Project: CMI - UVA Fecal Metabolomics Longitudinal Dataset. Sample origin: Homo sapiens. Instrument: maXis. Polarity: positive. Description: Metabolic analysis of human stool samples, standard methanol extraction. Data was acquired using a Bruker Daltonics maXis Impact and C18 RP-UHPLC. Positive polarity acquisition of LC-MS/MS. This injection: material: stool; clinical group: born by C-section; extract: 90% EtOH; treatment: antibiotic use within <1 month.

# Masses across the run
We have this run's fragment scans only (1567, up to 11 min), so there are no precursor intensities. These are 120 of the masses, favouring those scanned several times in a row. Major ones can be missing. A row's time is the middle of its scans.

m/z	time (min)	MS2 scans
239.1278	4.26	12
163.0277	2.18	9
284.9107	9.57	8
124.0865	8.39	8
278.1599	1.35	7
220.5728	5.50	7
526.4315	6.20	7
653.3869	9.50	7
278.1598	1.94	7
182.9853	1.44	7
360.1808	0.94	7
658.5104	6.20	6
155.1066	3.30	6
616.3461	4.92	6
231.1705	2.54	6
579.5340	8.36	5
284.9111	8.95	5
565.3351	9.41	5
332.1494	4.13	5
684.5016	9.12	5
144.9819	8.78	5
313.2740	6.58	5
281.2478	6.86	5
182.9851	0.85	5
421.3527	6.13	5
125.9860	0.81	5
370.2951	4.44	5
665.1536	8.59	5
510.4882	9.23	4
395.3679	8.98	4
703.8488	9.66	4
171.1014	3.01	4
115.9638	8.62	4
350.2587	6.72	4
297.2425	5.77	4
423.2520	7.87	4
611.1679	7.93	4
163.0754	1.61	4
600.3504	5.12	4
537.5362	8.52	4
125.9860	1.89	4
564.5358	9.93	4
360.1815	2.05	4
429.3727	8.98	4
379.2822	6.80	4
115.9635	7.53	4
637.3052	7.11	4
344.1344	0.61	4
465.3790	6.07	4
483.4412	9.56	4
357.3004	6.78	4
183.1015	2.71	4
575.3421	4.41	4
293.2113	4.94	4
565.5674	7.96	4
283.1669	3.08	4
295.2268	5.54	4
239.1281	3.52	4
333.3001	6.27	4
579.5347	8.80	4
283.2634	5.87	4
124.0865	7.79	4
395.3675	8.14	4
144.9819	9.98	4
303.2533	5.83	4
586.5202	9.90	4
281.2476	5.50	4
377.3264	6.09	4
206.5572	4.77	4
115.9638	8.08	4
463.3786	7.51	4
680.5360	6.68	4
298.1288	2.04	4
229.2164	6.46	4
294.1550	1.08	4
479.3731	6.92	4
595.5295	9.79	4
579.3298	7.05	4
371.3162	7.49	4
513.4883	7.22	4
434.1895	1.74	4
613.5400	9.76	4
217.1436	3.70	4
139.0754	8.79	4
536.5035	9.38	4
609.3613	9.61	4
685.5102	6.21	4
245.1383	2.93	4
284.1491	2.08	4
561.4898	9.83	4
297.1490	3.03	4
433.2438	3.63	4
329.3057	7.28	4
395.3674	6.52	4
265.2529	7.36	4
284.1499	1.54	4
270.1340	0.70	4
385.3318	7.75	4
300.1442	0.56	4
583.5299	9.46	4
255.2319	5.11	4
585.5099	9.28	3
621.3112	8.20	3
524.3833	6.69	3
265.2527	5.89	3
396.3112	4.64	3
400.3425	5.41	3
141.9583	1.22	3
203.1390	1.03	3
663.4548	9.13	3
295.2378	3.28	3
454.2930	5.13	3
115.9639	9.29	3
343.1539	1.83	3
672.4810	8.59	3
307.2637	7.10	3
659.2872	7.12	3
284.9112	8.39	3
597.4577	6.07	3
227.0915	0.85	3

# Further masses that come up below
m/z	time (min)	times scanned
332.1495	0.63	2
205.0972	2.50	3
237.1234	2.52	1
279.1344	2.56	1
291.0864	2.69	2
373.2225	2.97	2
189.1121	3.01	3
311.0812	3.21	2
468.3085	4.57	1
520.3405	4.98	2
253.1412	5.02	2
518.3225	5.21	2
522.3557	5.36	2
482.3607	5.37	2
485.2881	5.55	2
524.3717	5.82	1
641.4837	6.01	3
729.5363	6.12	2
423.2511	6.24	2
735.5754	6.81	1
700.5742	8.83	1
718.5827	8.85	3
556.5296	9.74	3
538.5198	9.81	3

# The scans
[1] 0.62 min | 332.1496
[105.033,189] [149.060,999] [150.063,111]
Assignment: C18H18O5, seen as [M+NH4]+; assigned to Diethylene glycol dibenzoate, O=C(OCCOCCOC(=O)c1ccccc1)c1ccccc1. Class: Benzene and substituted derivatives.
Structure candidates for C18H18O5 [M+NH4]+, most likely first: Diethylene glycol dibenzoate, O=C(OCCOCCOC(=O)c1ccccc1)c1ccccc1 (0.97); none of these (0.03)
Peak formulas, by exact mass: 149.060: C9H9O2+ (*CCOC(=O)c1ccccc1); 105.033: C7H5O+ benzoyl

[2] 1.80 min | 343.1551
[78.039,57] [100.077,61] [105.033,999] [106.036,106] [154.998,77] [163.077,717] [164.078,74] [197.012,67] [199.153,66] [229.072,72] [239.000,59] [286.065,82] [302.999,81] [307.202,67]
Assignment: Likely Di(propylene glycol) dibenzoate, CC(COCC(C)OC(=O)c1ccccc1)OC(=O)c1ccccc1 or a close isomer (C20H22O5, [M+H]+).
Structure candidates for C20H22O5 [M+H]+, most likely first: Di(propylene glycol) dibenzoate, CC(COCC(C)OC(=O)c1ccccc1)OC(=O)c1ccccc1 (0.45); 3-(2-benzoyloxypropoxy)propyl benzoate, CC(COCCCOC(=O)c1ccccc1)OC(=O)c1ccccc1 (0.10); 2-(2-benzoyloxypropoxy)propyl benzoate, CC(COC(=O)c1ccccc1)OCC(C)OC(=O)c1ccccc1 (0.09); 3-(3-benzoyloxypropoxy)propyl benzoate, O=C(OCCCOCCCOC(=O)c1ccccc1)c1ccccc1 (0.07); none of these (0.29)
Peak formulas, by exact mass: 105.033: C7H5O+

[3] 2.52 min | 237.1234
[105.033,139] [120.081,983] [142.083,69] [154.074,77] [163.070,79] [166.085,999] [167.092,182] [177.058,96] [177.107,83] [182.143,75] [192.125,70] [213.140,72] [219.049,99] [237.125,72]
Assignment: [M+H]+ of C12H16N2O3; a weak lead is Ala-phe, CC(N)C(=O)NC(Cc1ccccc1)C(=O)O or something close to it.
Structure candidates for C12H16N2O3 [M+H]+, most likely first: Ala-phe, CC(N)C(=O)NC(Cc1ccccc1)C(=O)O (0.23); beta-Ala-Phe, NCCC(=O)NC(Cc1ccccc1)C(=O)O (0.17); none of these (0.60)
Peak formulas, by exact mass: 237.125: C12H17N2O3+ precursor; 166.085: C9H12NO2+; 120.081: C8H10N+; 105.033: C7H5O+

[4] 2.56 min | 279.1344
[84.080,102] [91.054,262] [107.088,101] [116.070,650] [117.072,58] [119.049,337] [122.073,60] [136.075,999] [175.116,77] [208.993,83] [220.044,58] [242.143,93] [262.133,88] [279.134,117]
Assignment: Likely tyrosyl-proline, NC(Cc1ccc(O)cc1)C(=O)N1CCCC1C(=O)O or a close isomer (C14H18N2O4, [M+H]+).
Structure candidates for C14H18N2O4 [M+H]+, most likely first: tyrosyl-proline, NC(Cc1ccc(O)cc1)C(=O)N1CCCC1C(=O)O (0.34); none of these (0.66)
Peak formulas, by exact mass: 279.134: C14H19N2O4+ precursor; 136.075: C8H10NO+; 119.049: C8H7O+; 116.070: C5H10NO2+; 91.054: C7H7+; 84.080: C5H10N+

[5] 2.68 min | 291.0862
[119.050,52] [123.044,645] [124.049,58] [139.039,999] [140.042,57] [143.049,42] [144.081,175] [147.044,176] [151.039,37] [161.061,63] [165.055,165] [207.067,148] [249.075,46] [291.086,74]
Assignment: Putatively epicatechin (C15H14O6, [M+H]+): Oc1cc(O)c2c(c1)OC(c1ccc(O)c(O)c1)C(O)C2 The spectrum does not separate it from 3`,4,4`,5,7-Pentahydroxyflavan (Oc1cc(O)c2c(c1)OC(c1ccc(O)c(O)c1)CC2O). Compound class: Phenylpropanoids and polyketides > Flavonoids.
Peak formulas, by exact mass: 291.086: C15H15O6+ precursor; 249.075: C13H13O5+; 151.039: C8H7O3+; 147.044: C9H7O2+; 143.049: C10H7O+; 139.039: C7H7O3+; 123.044: C7H7O2+

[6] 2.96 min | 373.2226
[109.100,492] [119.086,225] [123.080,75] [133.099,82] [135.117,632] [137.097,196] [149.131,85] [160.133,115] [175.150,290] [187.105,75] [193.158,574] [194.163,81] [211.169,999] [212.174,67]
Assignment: [M+H]+ of C19H32O7; a weak lead is CC1=C(CCC(C)OC2OC(CO)C(O)C(O)C2O)C(C)(C)CC(=O)C1 or something close to it. Class: Fatty Acyls.
Peak formulas, by exact mass: 211.169: C13H23O2+; 193.158: C13H21O+; 137.097: C9H13O+; 135.117: C10H15+; 123.080: C8H11O+; 109.100: C8H13+

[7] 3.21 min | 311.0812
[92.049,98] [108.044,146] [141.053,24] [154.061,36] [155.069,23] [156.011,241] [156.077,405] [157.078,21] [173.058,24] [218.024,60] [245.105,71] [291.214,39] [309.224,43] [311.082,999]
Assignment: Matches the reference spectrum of Sulfadimethoxine. Formula C12H14N4O4S, ion [M+H]+, structure c1(OC)nc(NS(=O)(=O)c2ccc(N)cc2)cc(OC)n1. Ambiguous: Sulfadoxine (COc1ncnc(NS(=O)(=O)c2ccc(N)cc2)c1OC) fits too. Class: Benzenoids > Benzene and substituted derivatives.
Peak formulas, by exact mass: 311.082: C12H15N4O4S+ precursor; 156.077: C6H10N3O2+; 156.011: C6H6NO2S+; 154.061: C6H8N3O2+; 108.044: C6H6NO+; 92.049: C6H6N+

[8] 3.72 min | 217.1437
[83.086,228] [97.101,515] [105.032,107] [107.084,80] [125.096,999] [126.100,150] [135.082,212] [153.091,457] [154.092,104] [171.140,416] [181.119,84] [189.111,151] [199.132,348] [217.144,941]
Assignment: Tentatively azelaic acid monoethyl ester, CCOC(=O)CCCCCCCC(=O)O (C11H20O4, [M+H]+). A better scan would help confirm this.
Structure candidates for C11H20O4 [M+H]+, most likely first: azelaic acid monoethyl ester, CCOC(=O)CCCCCCCC(=O)O (0.65); none of these (0.35)
Peak formulas, by exact mass: 217.144: C11H21O4+ precursor; 199.132: C11H19O3+; 189.111: C9H17O4+; 153.091: C9H13O2+; 125.096: C8H13O+; 97.101: C7H13+; 83.086: C6H11+

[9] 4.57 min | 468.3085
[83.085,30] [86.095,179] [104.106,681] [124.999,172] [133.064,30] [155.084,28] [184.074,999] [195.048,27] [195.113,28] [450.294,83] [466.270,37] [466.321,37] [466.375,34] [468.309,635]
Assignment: Lipid: LPC 14:0 (C22H46NO7P, [M+H]+).
Peak formulas, by exact mass: 468.309: C22H47NO7P+ precursor; 184.074: C5H15NO4P+; 124.999: C2H6O4P+; 104.106: C5H14NO+

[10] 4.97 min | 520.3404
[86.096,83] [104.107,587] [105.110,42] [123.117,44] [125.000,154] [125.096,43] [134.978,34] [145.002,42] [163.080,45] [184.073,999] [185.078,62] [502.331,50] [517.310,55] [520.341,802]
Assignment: Level 3: LPC 18:2 | C26H50NO7P | [M+H]+.
Peak formulas, by exact mass: 520.341: C26H51NO7P+ precursor; 184.073: C5H15NO4P+; 125.096: C8H13O+; 125.000: C2H6O4P+; 123.117: C9H15+; 104.107: C5H14NO+; 86.096: C5H12N+

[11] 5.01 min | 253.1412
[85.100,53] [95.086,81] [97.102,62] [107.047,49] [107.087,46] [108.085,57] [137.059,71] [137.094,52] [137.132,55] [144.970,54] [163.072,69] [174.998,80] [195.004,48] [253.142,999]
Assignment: [M+Na]+ of C12H22O4; a weak lead is Dodecanedioic acid, O=C(O)CCCCCCCCCCC(=O)O or something close to it.

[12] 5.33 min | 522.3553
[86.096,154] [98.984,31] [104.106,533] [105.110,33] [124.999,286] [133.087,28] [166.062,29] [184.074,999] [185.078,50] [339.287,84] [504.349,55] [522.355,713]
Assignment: Fragments are those of a lysophosphatidylcholine. Mass fits LPC 18:1, C26H52NO7P, as [M+H]+.
Peak formulas, by exact mass: 522.355: C26H53NO7P+ precursor; 124.999: C2H6O4P+; 104.106: C5H14NO+; 86.096: C5H12N+

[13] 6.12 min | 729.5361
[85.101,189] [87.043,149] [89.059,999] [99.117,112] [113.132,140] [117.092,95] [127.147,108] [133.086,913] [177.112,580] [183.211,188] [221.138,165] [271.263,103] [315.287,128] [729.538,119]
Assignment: [M+H]+ of C37H76O13; a weak lead is CCCCCCCCCCCCCOCCOCCOCCOCCOCCOCCOCCOCCOCCOCCOCCOCCO or something close to it.
Structure candidates for C37H76O13 [M+H]+, most likely first: CCCCCCCCCCCCCOCCOCCOCCOCCOCCOCCOCCOCCOCCOCCOCCOCCO (0.36); CC(C)CCCCCCCCCCOCCOCCOCCOCCOCCOCCOCCOCCOCCOCCOCCOCCO (0.06); CCCCCCC(CCCCC)COCCOCCOCCOCCOCCOCCOCCOCCOCCOCCOCCOCCO (0.05); CCCCCCCC(CCCCC)OCCOCCOCCOCCOCCOCCOCCOCCOCCOCCOCCOCCO (0.04); none of these (0.49)
Peak formulas, by exact mass: 729.538: C37H77O13+ precursor; 271.263: C17H35O2+; 221.138: C10H21O5+; 183.211: C13H27+; 177.112: C8H17O4+; 133.086: C6H13O3+; 127.147: C9H19+; 113.132: C8H17+; 99.117: C7H15+; 89.059: C4H9O2+; 87.043: C4H7O2+; 85.101: C6H13+

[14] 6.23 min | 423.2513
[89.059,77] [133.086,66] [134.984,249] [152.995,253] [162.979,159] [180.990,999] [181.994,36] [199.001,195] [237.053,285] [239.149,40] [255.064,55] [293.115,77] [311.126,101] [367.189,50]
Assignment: Likely dibutyl 2-dibutoxyphosphorylbutanedioate, CCCCOC(=O)CC(C(=O)OCCCC)P(=O)(OCCCC)OCCCC (C20H39O7P, [M+H]+).
Structure candidates for C20H39O7P [M+H]+, most likely first: dibutyl 2-dibutoxyphosphorylbutanedioate, CCCCOC(=O)CC(C(=O)OCCCC)P(=O)(OCCCC)OCCCC (0.76); none of these (0.24)
Peak formulas, by exact mass: 311.126: C12H24O7P+; 293.115: C12H22O6P+; 199.001: C4H8O7P+; 180.990: C4H6O6P+; 162.979: C4H4O5P+; 152.995: C3H6O5P+; 134.984: C3H4O4P+; 133.086: C6H13O3+; 89.059: C4H9O2+

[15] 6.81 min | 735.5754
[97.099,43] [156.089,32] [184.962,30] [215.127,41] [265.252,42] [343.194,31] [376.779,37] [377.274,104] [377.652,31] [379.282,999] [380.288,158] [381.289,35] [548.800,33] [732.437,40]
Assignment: Tentatively the lipid MG 18:1 (C21H40O4, [2M+Na]+). Another ion of the same compound would help confirm this.
Peak formulas, by exact mass: 265.252: C18H33O+; 215.127: C11H19O4+

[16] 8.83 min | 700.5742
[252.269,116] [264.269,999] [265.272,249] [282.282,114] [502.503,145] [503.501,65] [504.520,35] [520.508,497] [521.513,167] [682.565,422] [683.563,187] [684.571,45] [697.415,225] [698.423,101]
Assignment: Level 3: HexCer 18:1;O2/16:0 | C40H77NO8 | [M+H]+.
Peak formulas, by exact mass: 520.508: C34H66NO2+; 264.269: C18H34N+; 252.269: C17H34N+

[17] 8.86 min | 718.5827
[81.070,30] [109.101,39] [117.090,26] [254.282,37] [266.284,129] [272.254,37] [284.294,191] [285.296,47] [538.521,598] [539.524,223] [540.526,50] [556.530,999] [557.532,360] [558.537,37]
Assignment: Tentatively the lipid HexCer 34:0;O3 (C40H79NO9, [M+H]+).
Peak formulas, by exact mass: 556.530: C34H70NO4+; 284.294: C18H38NO+; 266.284: C18H36N+

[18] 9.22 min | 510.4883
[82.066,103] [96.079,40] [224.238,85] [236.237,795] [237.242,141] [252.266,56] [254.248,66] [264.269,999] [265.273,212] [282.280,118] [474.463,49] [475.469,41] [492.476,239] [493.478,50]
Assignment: Lipid: Cer 32:1;O2 (C32H63NO3, [M+H]+).
Peak formulas, by exact mass: 492.476: C32H62NO2+; 264.269: C18H34N+; 254.248: C16H32NO+; 236.237: C16H30N+; 82.066: C5H8N+

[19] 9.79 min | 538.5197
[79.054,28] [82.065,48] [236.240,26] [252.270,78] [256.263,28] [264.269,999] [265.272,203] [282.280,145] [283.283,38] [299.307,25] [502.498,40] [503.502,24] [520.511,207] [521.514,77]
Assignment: Level 3: Cer 18:1;O2/16:0 | C34H67NO3 | [M+H]+. Double-bond positions are not determined.
Peak formulas, by exact mass: 82.065: C5H8N+

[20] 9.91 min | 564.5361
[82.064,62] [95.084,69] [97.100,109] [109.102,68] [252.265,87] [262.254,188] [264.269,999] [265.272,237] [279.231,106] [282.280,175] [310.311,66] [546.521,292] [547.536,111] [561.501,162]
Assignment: Lipid: Cer 18:1;O2/18:1 (C36H69NO3, [M+H]+). Double-bond positions are not determined.
Peak formulas, by exact mass: 279.231: C18H31O2+; 109.102: C8H13+; 97.100: C7H13+; 82.064: C5H8N+

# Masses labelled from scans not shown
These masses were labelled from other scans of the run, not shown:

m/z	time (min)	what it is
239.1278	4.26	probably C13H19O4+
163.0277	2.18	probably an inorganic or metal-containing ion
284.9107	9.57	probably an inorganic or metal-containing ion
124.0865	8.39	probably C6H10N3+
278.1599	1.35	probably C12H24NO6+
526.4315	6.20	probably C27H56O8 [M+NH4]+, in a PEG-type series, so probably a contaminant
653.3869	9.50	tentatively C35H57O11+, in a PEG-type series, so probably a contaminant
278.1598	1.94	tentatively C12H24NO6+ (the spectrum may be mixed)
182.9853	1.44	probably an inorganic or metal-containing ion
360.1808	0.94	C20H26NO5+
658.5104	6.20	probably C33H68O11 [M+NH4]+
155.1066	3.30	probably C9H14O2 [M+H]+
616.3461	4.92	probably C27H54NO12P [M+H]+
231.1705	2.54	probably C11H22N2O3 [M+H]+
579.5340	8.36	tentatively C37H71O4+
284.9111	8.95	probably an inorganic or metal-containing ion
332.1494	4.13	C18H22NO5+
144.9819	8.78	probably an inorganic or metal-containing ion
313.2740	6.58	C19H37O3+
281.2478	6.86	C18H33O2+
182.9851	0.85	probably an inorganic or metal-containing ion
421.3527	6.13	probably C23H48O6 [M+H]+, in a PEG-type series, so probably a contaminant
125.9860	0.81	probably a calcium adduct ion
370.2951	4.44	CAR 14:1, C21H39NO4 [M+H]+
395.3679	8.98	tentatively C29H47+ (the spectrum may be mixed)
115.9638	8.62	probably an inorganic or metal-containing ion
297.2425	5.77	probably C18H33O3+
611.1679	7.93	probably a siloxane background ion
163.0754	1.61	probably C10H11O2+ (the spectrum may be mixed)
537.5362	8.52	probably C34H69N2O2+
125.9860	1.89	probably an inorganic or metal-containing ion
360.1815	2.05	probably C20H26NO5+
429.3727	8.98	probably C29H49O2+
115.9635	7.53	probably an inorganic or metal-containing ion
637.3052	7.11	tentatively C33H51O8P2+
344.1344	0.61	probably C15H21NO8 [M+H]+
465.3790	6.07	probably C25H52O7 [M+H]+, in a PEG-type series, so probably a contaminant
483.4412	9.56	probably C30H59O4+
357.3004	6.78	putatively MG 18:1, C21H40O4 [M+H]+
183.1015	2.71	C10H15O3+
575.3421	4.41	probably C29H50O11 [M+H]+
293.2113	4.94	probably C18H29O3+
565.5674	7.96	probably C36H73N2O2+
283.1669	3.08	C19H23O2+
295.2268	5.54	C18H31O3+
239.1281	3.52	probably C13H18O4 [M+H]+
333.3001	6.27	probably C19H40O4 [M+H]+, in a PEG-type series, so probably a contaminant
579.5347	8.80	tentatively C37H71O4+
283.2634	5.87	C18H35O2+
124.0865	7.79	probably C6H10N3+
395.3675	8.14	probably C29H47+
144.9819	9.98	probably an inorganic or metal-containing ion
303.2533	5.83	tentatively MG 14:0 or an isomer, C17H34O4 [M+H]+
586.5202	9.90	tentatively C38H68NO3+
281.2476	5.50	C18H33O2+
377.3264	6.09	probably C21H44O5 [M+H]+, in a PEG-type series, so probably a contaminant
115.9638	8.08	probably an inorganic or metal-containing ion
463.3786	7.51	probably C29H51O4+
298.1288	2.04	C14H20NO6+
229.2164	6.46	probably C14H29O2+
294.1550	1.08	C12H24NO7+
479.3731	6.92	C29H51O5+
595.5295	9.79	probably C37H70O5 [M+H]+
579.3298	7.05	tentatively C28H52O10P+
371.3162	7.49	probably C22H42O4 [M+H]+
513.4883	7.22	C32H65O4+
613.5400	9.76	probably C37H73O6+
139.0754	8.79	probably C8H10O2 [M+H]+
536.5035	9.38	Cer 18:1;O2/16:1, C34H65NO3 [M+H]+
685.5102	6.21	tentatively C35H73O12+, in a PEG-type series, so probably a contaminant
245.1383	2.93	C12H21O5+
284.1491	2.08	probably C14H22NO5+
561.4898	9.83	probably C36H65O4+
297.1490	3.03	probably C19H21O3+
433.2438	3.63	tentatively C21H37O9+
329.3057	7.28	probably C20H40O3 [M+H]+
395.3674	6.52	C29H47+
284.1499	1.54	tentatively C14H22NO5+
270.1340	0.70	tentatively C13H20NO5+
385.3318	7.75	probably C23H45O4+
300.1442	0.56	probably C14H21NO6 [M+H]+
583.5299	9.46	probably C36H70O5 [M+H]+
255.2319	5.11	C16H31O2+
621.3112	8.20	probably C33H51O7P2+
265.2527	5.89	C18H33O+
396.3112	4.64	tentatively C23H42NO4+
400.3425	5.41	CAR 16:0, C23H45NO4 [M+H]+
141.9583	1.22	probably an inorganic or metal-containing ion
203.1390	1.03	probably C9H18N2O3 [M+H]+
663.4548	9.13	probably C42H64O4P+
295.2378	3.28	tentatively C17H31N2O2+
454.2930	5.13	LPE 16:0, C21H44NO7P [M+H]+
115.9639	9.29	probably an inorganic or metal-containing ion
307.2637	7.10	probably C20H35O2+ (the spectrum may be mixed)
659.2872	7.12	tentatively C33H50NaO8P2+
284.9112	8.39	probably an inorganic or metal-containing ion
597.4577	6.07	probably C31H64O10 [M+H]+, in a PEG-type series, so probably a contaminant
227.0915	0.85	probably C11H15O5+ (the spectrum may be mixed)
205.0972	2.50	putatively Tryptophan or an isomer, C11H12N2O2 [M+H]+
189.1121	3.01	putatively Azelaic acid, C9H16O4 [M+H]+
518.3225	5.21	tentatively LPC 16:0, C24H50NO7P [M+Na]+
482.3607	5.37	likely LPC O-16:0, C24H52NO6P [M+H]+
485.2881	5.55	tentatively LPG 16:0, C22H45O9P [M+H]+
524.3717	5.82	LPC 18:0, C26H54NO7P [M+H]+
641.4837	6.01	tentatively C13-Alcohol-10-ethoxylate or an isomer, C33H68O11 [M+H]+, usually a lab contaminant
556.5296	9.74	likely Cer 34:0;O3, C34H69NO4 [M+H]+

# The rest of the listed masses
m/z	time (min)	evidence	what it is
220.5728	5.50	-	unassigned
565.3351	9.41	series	likely an ethoxylated polymer, one of a series with steps of C2H4O
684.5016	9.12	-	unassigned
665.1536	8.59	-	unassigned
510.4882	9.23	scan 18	Cer 32:1;O2, C32H63NO3 [M+H]+
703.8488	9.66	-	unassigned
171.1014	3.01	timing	probably [M+H-H2O]+ of the molecule that gives 189.1121 (putatively Azelaic acid)
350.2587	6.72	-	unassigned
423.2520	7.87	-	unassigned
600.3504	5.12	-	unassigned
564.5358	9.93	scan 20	Cer 18:1;O2/18:1, C36H69NO3 [M+H]+
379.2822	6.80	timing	probably [M+Na]+ of the molecule that gives 357.3004 (putatively MG 18:1)
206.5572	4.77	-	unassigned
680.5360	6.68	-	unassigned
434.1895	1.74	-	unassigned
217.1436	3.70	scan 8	tentatively azelaic acid monoethyl ester, C11H20O4 [M+H]+
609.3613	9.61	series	likely an ethoxylated polymer, one of a series with steps of C2H4O
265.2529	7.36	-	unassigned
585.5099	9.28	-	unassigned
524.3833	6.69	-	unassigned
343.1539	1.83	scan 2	likely Di(propylene glycol) dibenzoate or an isomer, C20H22O5 [M+H]+, usually a lab contaminant
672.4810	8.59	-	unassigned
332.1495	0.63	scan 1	Diethylene glycol dibenzoate, C18H18O5 [M+NH4]+, usually a lab contaminant
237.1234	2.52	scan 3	tentatively Ala-phe or an isomer, C12H16N2O3 [M+H]+
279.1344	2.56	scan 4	likely tyrosyl-proline or an isomer, C14H18N2O4 [M+H]+
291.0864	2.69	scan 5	putatively epicatechin or an isomer, C15H14O6 [M+H]+
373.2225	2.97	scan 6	tentatively CC1=C(CCC(C)OC2OC(CO)C(O)C(O)C2O)C(C)(C)CC(=O)C1 or an isomer, C19H32O7 [M+H]+
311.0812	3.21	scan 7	putatively Sulfadimethoxine or an isomer, C12H14N4O4S [M+H]+, often an added standard
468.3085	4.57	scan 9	LPC 14:0, C22H46NO7P [M+H]+
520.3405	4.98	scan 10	LPC 18:2, C26H50NO7P [M+H]+
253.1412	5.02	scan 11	tentatively Dodecanedioic acid or an isomer, C12H22O4 [M+Na]+
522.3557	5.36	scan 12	LPC 18:1, C26H52NO7P [M+H]+
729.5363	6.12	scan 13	tentatively CCCCCCCCCCCCCOCCOCCOCCOCCOCCOCCOCCOCCOCCOCCOCCOCCO or an isomer, C37H76O13 [M+H]+, usually a lab contaminant
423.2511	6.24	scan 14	likely dibutyl 2-dibutoxyphosphorylbutanedioate, C20H39O7P [M+H]+, usually a lab contaminant
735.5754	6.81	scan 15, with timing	probably [2M+Na]+ of the molecule that gives 357.3004 (putatively MG 18:1)
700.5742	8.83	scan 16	HexCer 18:1;O2/16:0, C40H77NO8 [M+H]+
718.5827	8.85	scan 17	tentatively HexCer 34:0;O3, C40H79NO9 [M+H]+
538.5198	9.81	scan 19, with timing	Cer 18:1;O2/16:0, C34H67NO3 [M+H]+, though it may just be [M+H-H2O]+ of the molecule that gives 556.5296 (likely Cer 34:0;O3)

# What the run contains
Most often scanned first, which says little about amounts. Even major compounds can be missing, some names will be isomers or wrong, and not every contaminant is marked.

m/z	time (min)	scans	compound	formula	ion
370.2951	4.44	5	CAR 14:1	C21H39NO4	[M+H]+
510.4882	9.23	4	Cer 32:1;O2	C32H63NO3	[M+H]+
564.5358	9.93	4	Cer 18:1;O2/18:1	C36H69NO3	[M+H]+
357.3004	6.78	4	putatively MG 18:1	C21H40O4	[M+H]+
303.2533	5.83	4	tentatively MG 14:0 or an isomer	C17H34O4	[M+H]+
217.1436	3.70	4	tentatively azelaic acid monoethyl ester	C11H20O4	[M+H]+
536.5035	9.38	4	Cer 18:1;O2/16:1	C34H65NO3	[M+H]+
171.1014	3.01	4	putatively Azelaic acid	C9H16O4	probably [M+H-H2O]+
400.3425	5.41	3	CAR 16:0	C23H45NO4	[M+H]+
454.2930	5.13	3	LPE 16:0	C21H44NO7P	[M+H]+
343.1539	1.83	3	likely Di(propylene glycol) dibenzoate or an isomer, usually a lab contaminant	C20H22O5	[M+H]+
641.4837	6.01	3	tentatively C13-Alcohol-10-ethoxylate or an isomer, usually a lab contaminant	C33H68O11	[M+H]+
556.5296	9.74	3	likely Cer 34:0;O3	C34H69NO4	[M+H]+
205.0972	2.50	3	putatively Tryptophan or an isomer	C11H12N2O2	[M+H]+
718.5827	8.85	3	tentatively HexCer 34:0;O3	C40H79NO9	[M+H]+
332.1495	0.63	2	Diethylene glycol dibenzoate, usually a lab contaminant	C18H18O5	[M+NH4]+
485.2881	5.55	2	tentatively LPG 16:0	C22H45O9P	[M+H]+
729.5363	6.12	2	tentatively CCCCCCCCCCCCCOCCOCCOCCOCCOCCOCCOCCOCCOCCOCCOCCOCCO or an isomer, usually a lab contaminant	C37H76O13	[M+H]+
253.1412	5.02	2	tentatively Dodecanedioic acid or an isomer	C12H22O4	[M+Na]+
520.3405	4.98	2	LPC 18:2	C26H50NO7P	[M+H]+
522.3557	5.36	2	LPC 18:1	C26H52NO7P	[M+H]+
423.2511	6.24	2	likely dibutyl 2-dibutoxyphosphorylbutanedioate, usually a lab contaminant	C20H39O7P	[M+H]+
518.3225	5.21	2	tentatively LPC 16:0	C24H50NO7P	[M+Na]+
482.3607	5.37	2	likely LPC O-16:0	C24H52NO6P	[M+H]+
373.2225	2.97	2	tentatively CC1=C(CCC(C)OC2OC(CO)C(O)C(O)C2O)C(C)(C)CC(=O)C1 or an isomer	C19H32O7	[M+H]+
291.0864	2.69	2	putatively epicatechin or an isomer	C15H14O6	[M+H]+
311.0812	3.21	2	putatively Sulfadimethoxine or an isomer, often an added standard	C12H14N4O4S	[M+H]+
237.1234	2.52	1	tentatively Ala-phe or an isomer	C12H16N2O3	[M+H]+
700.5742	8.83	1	HexCer 18:1;O2/16:0	C40H77NO8	[M+H]+
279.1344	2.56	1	likely tyrosyl-proline or an isomer	C14H18N2O4	[M+H]+
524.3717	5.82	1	LPC 18:0	C26H54NO7P	[M+H]+
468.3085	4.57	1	LPC 14:0	C22H46NO7P	[M+H]+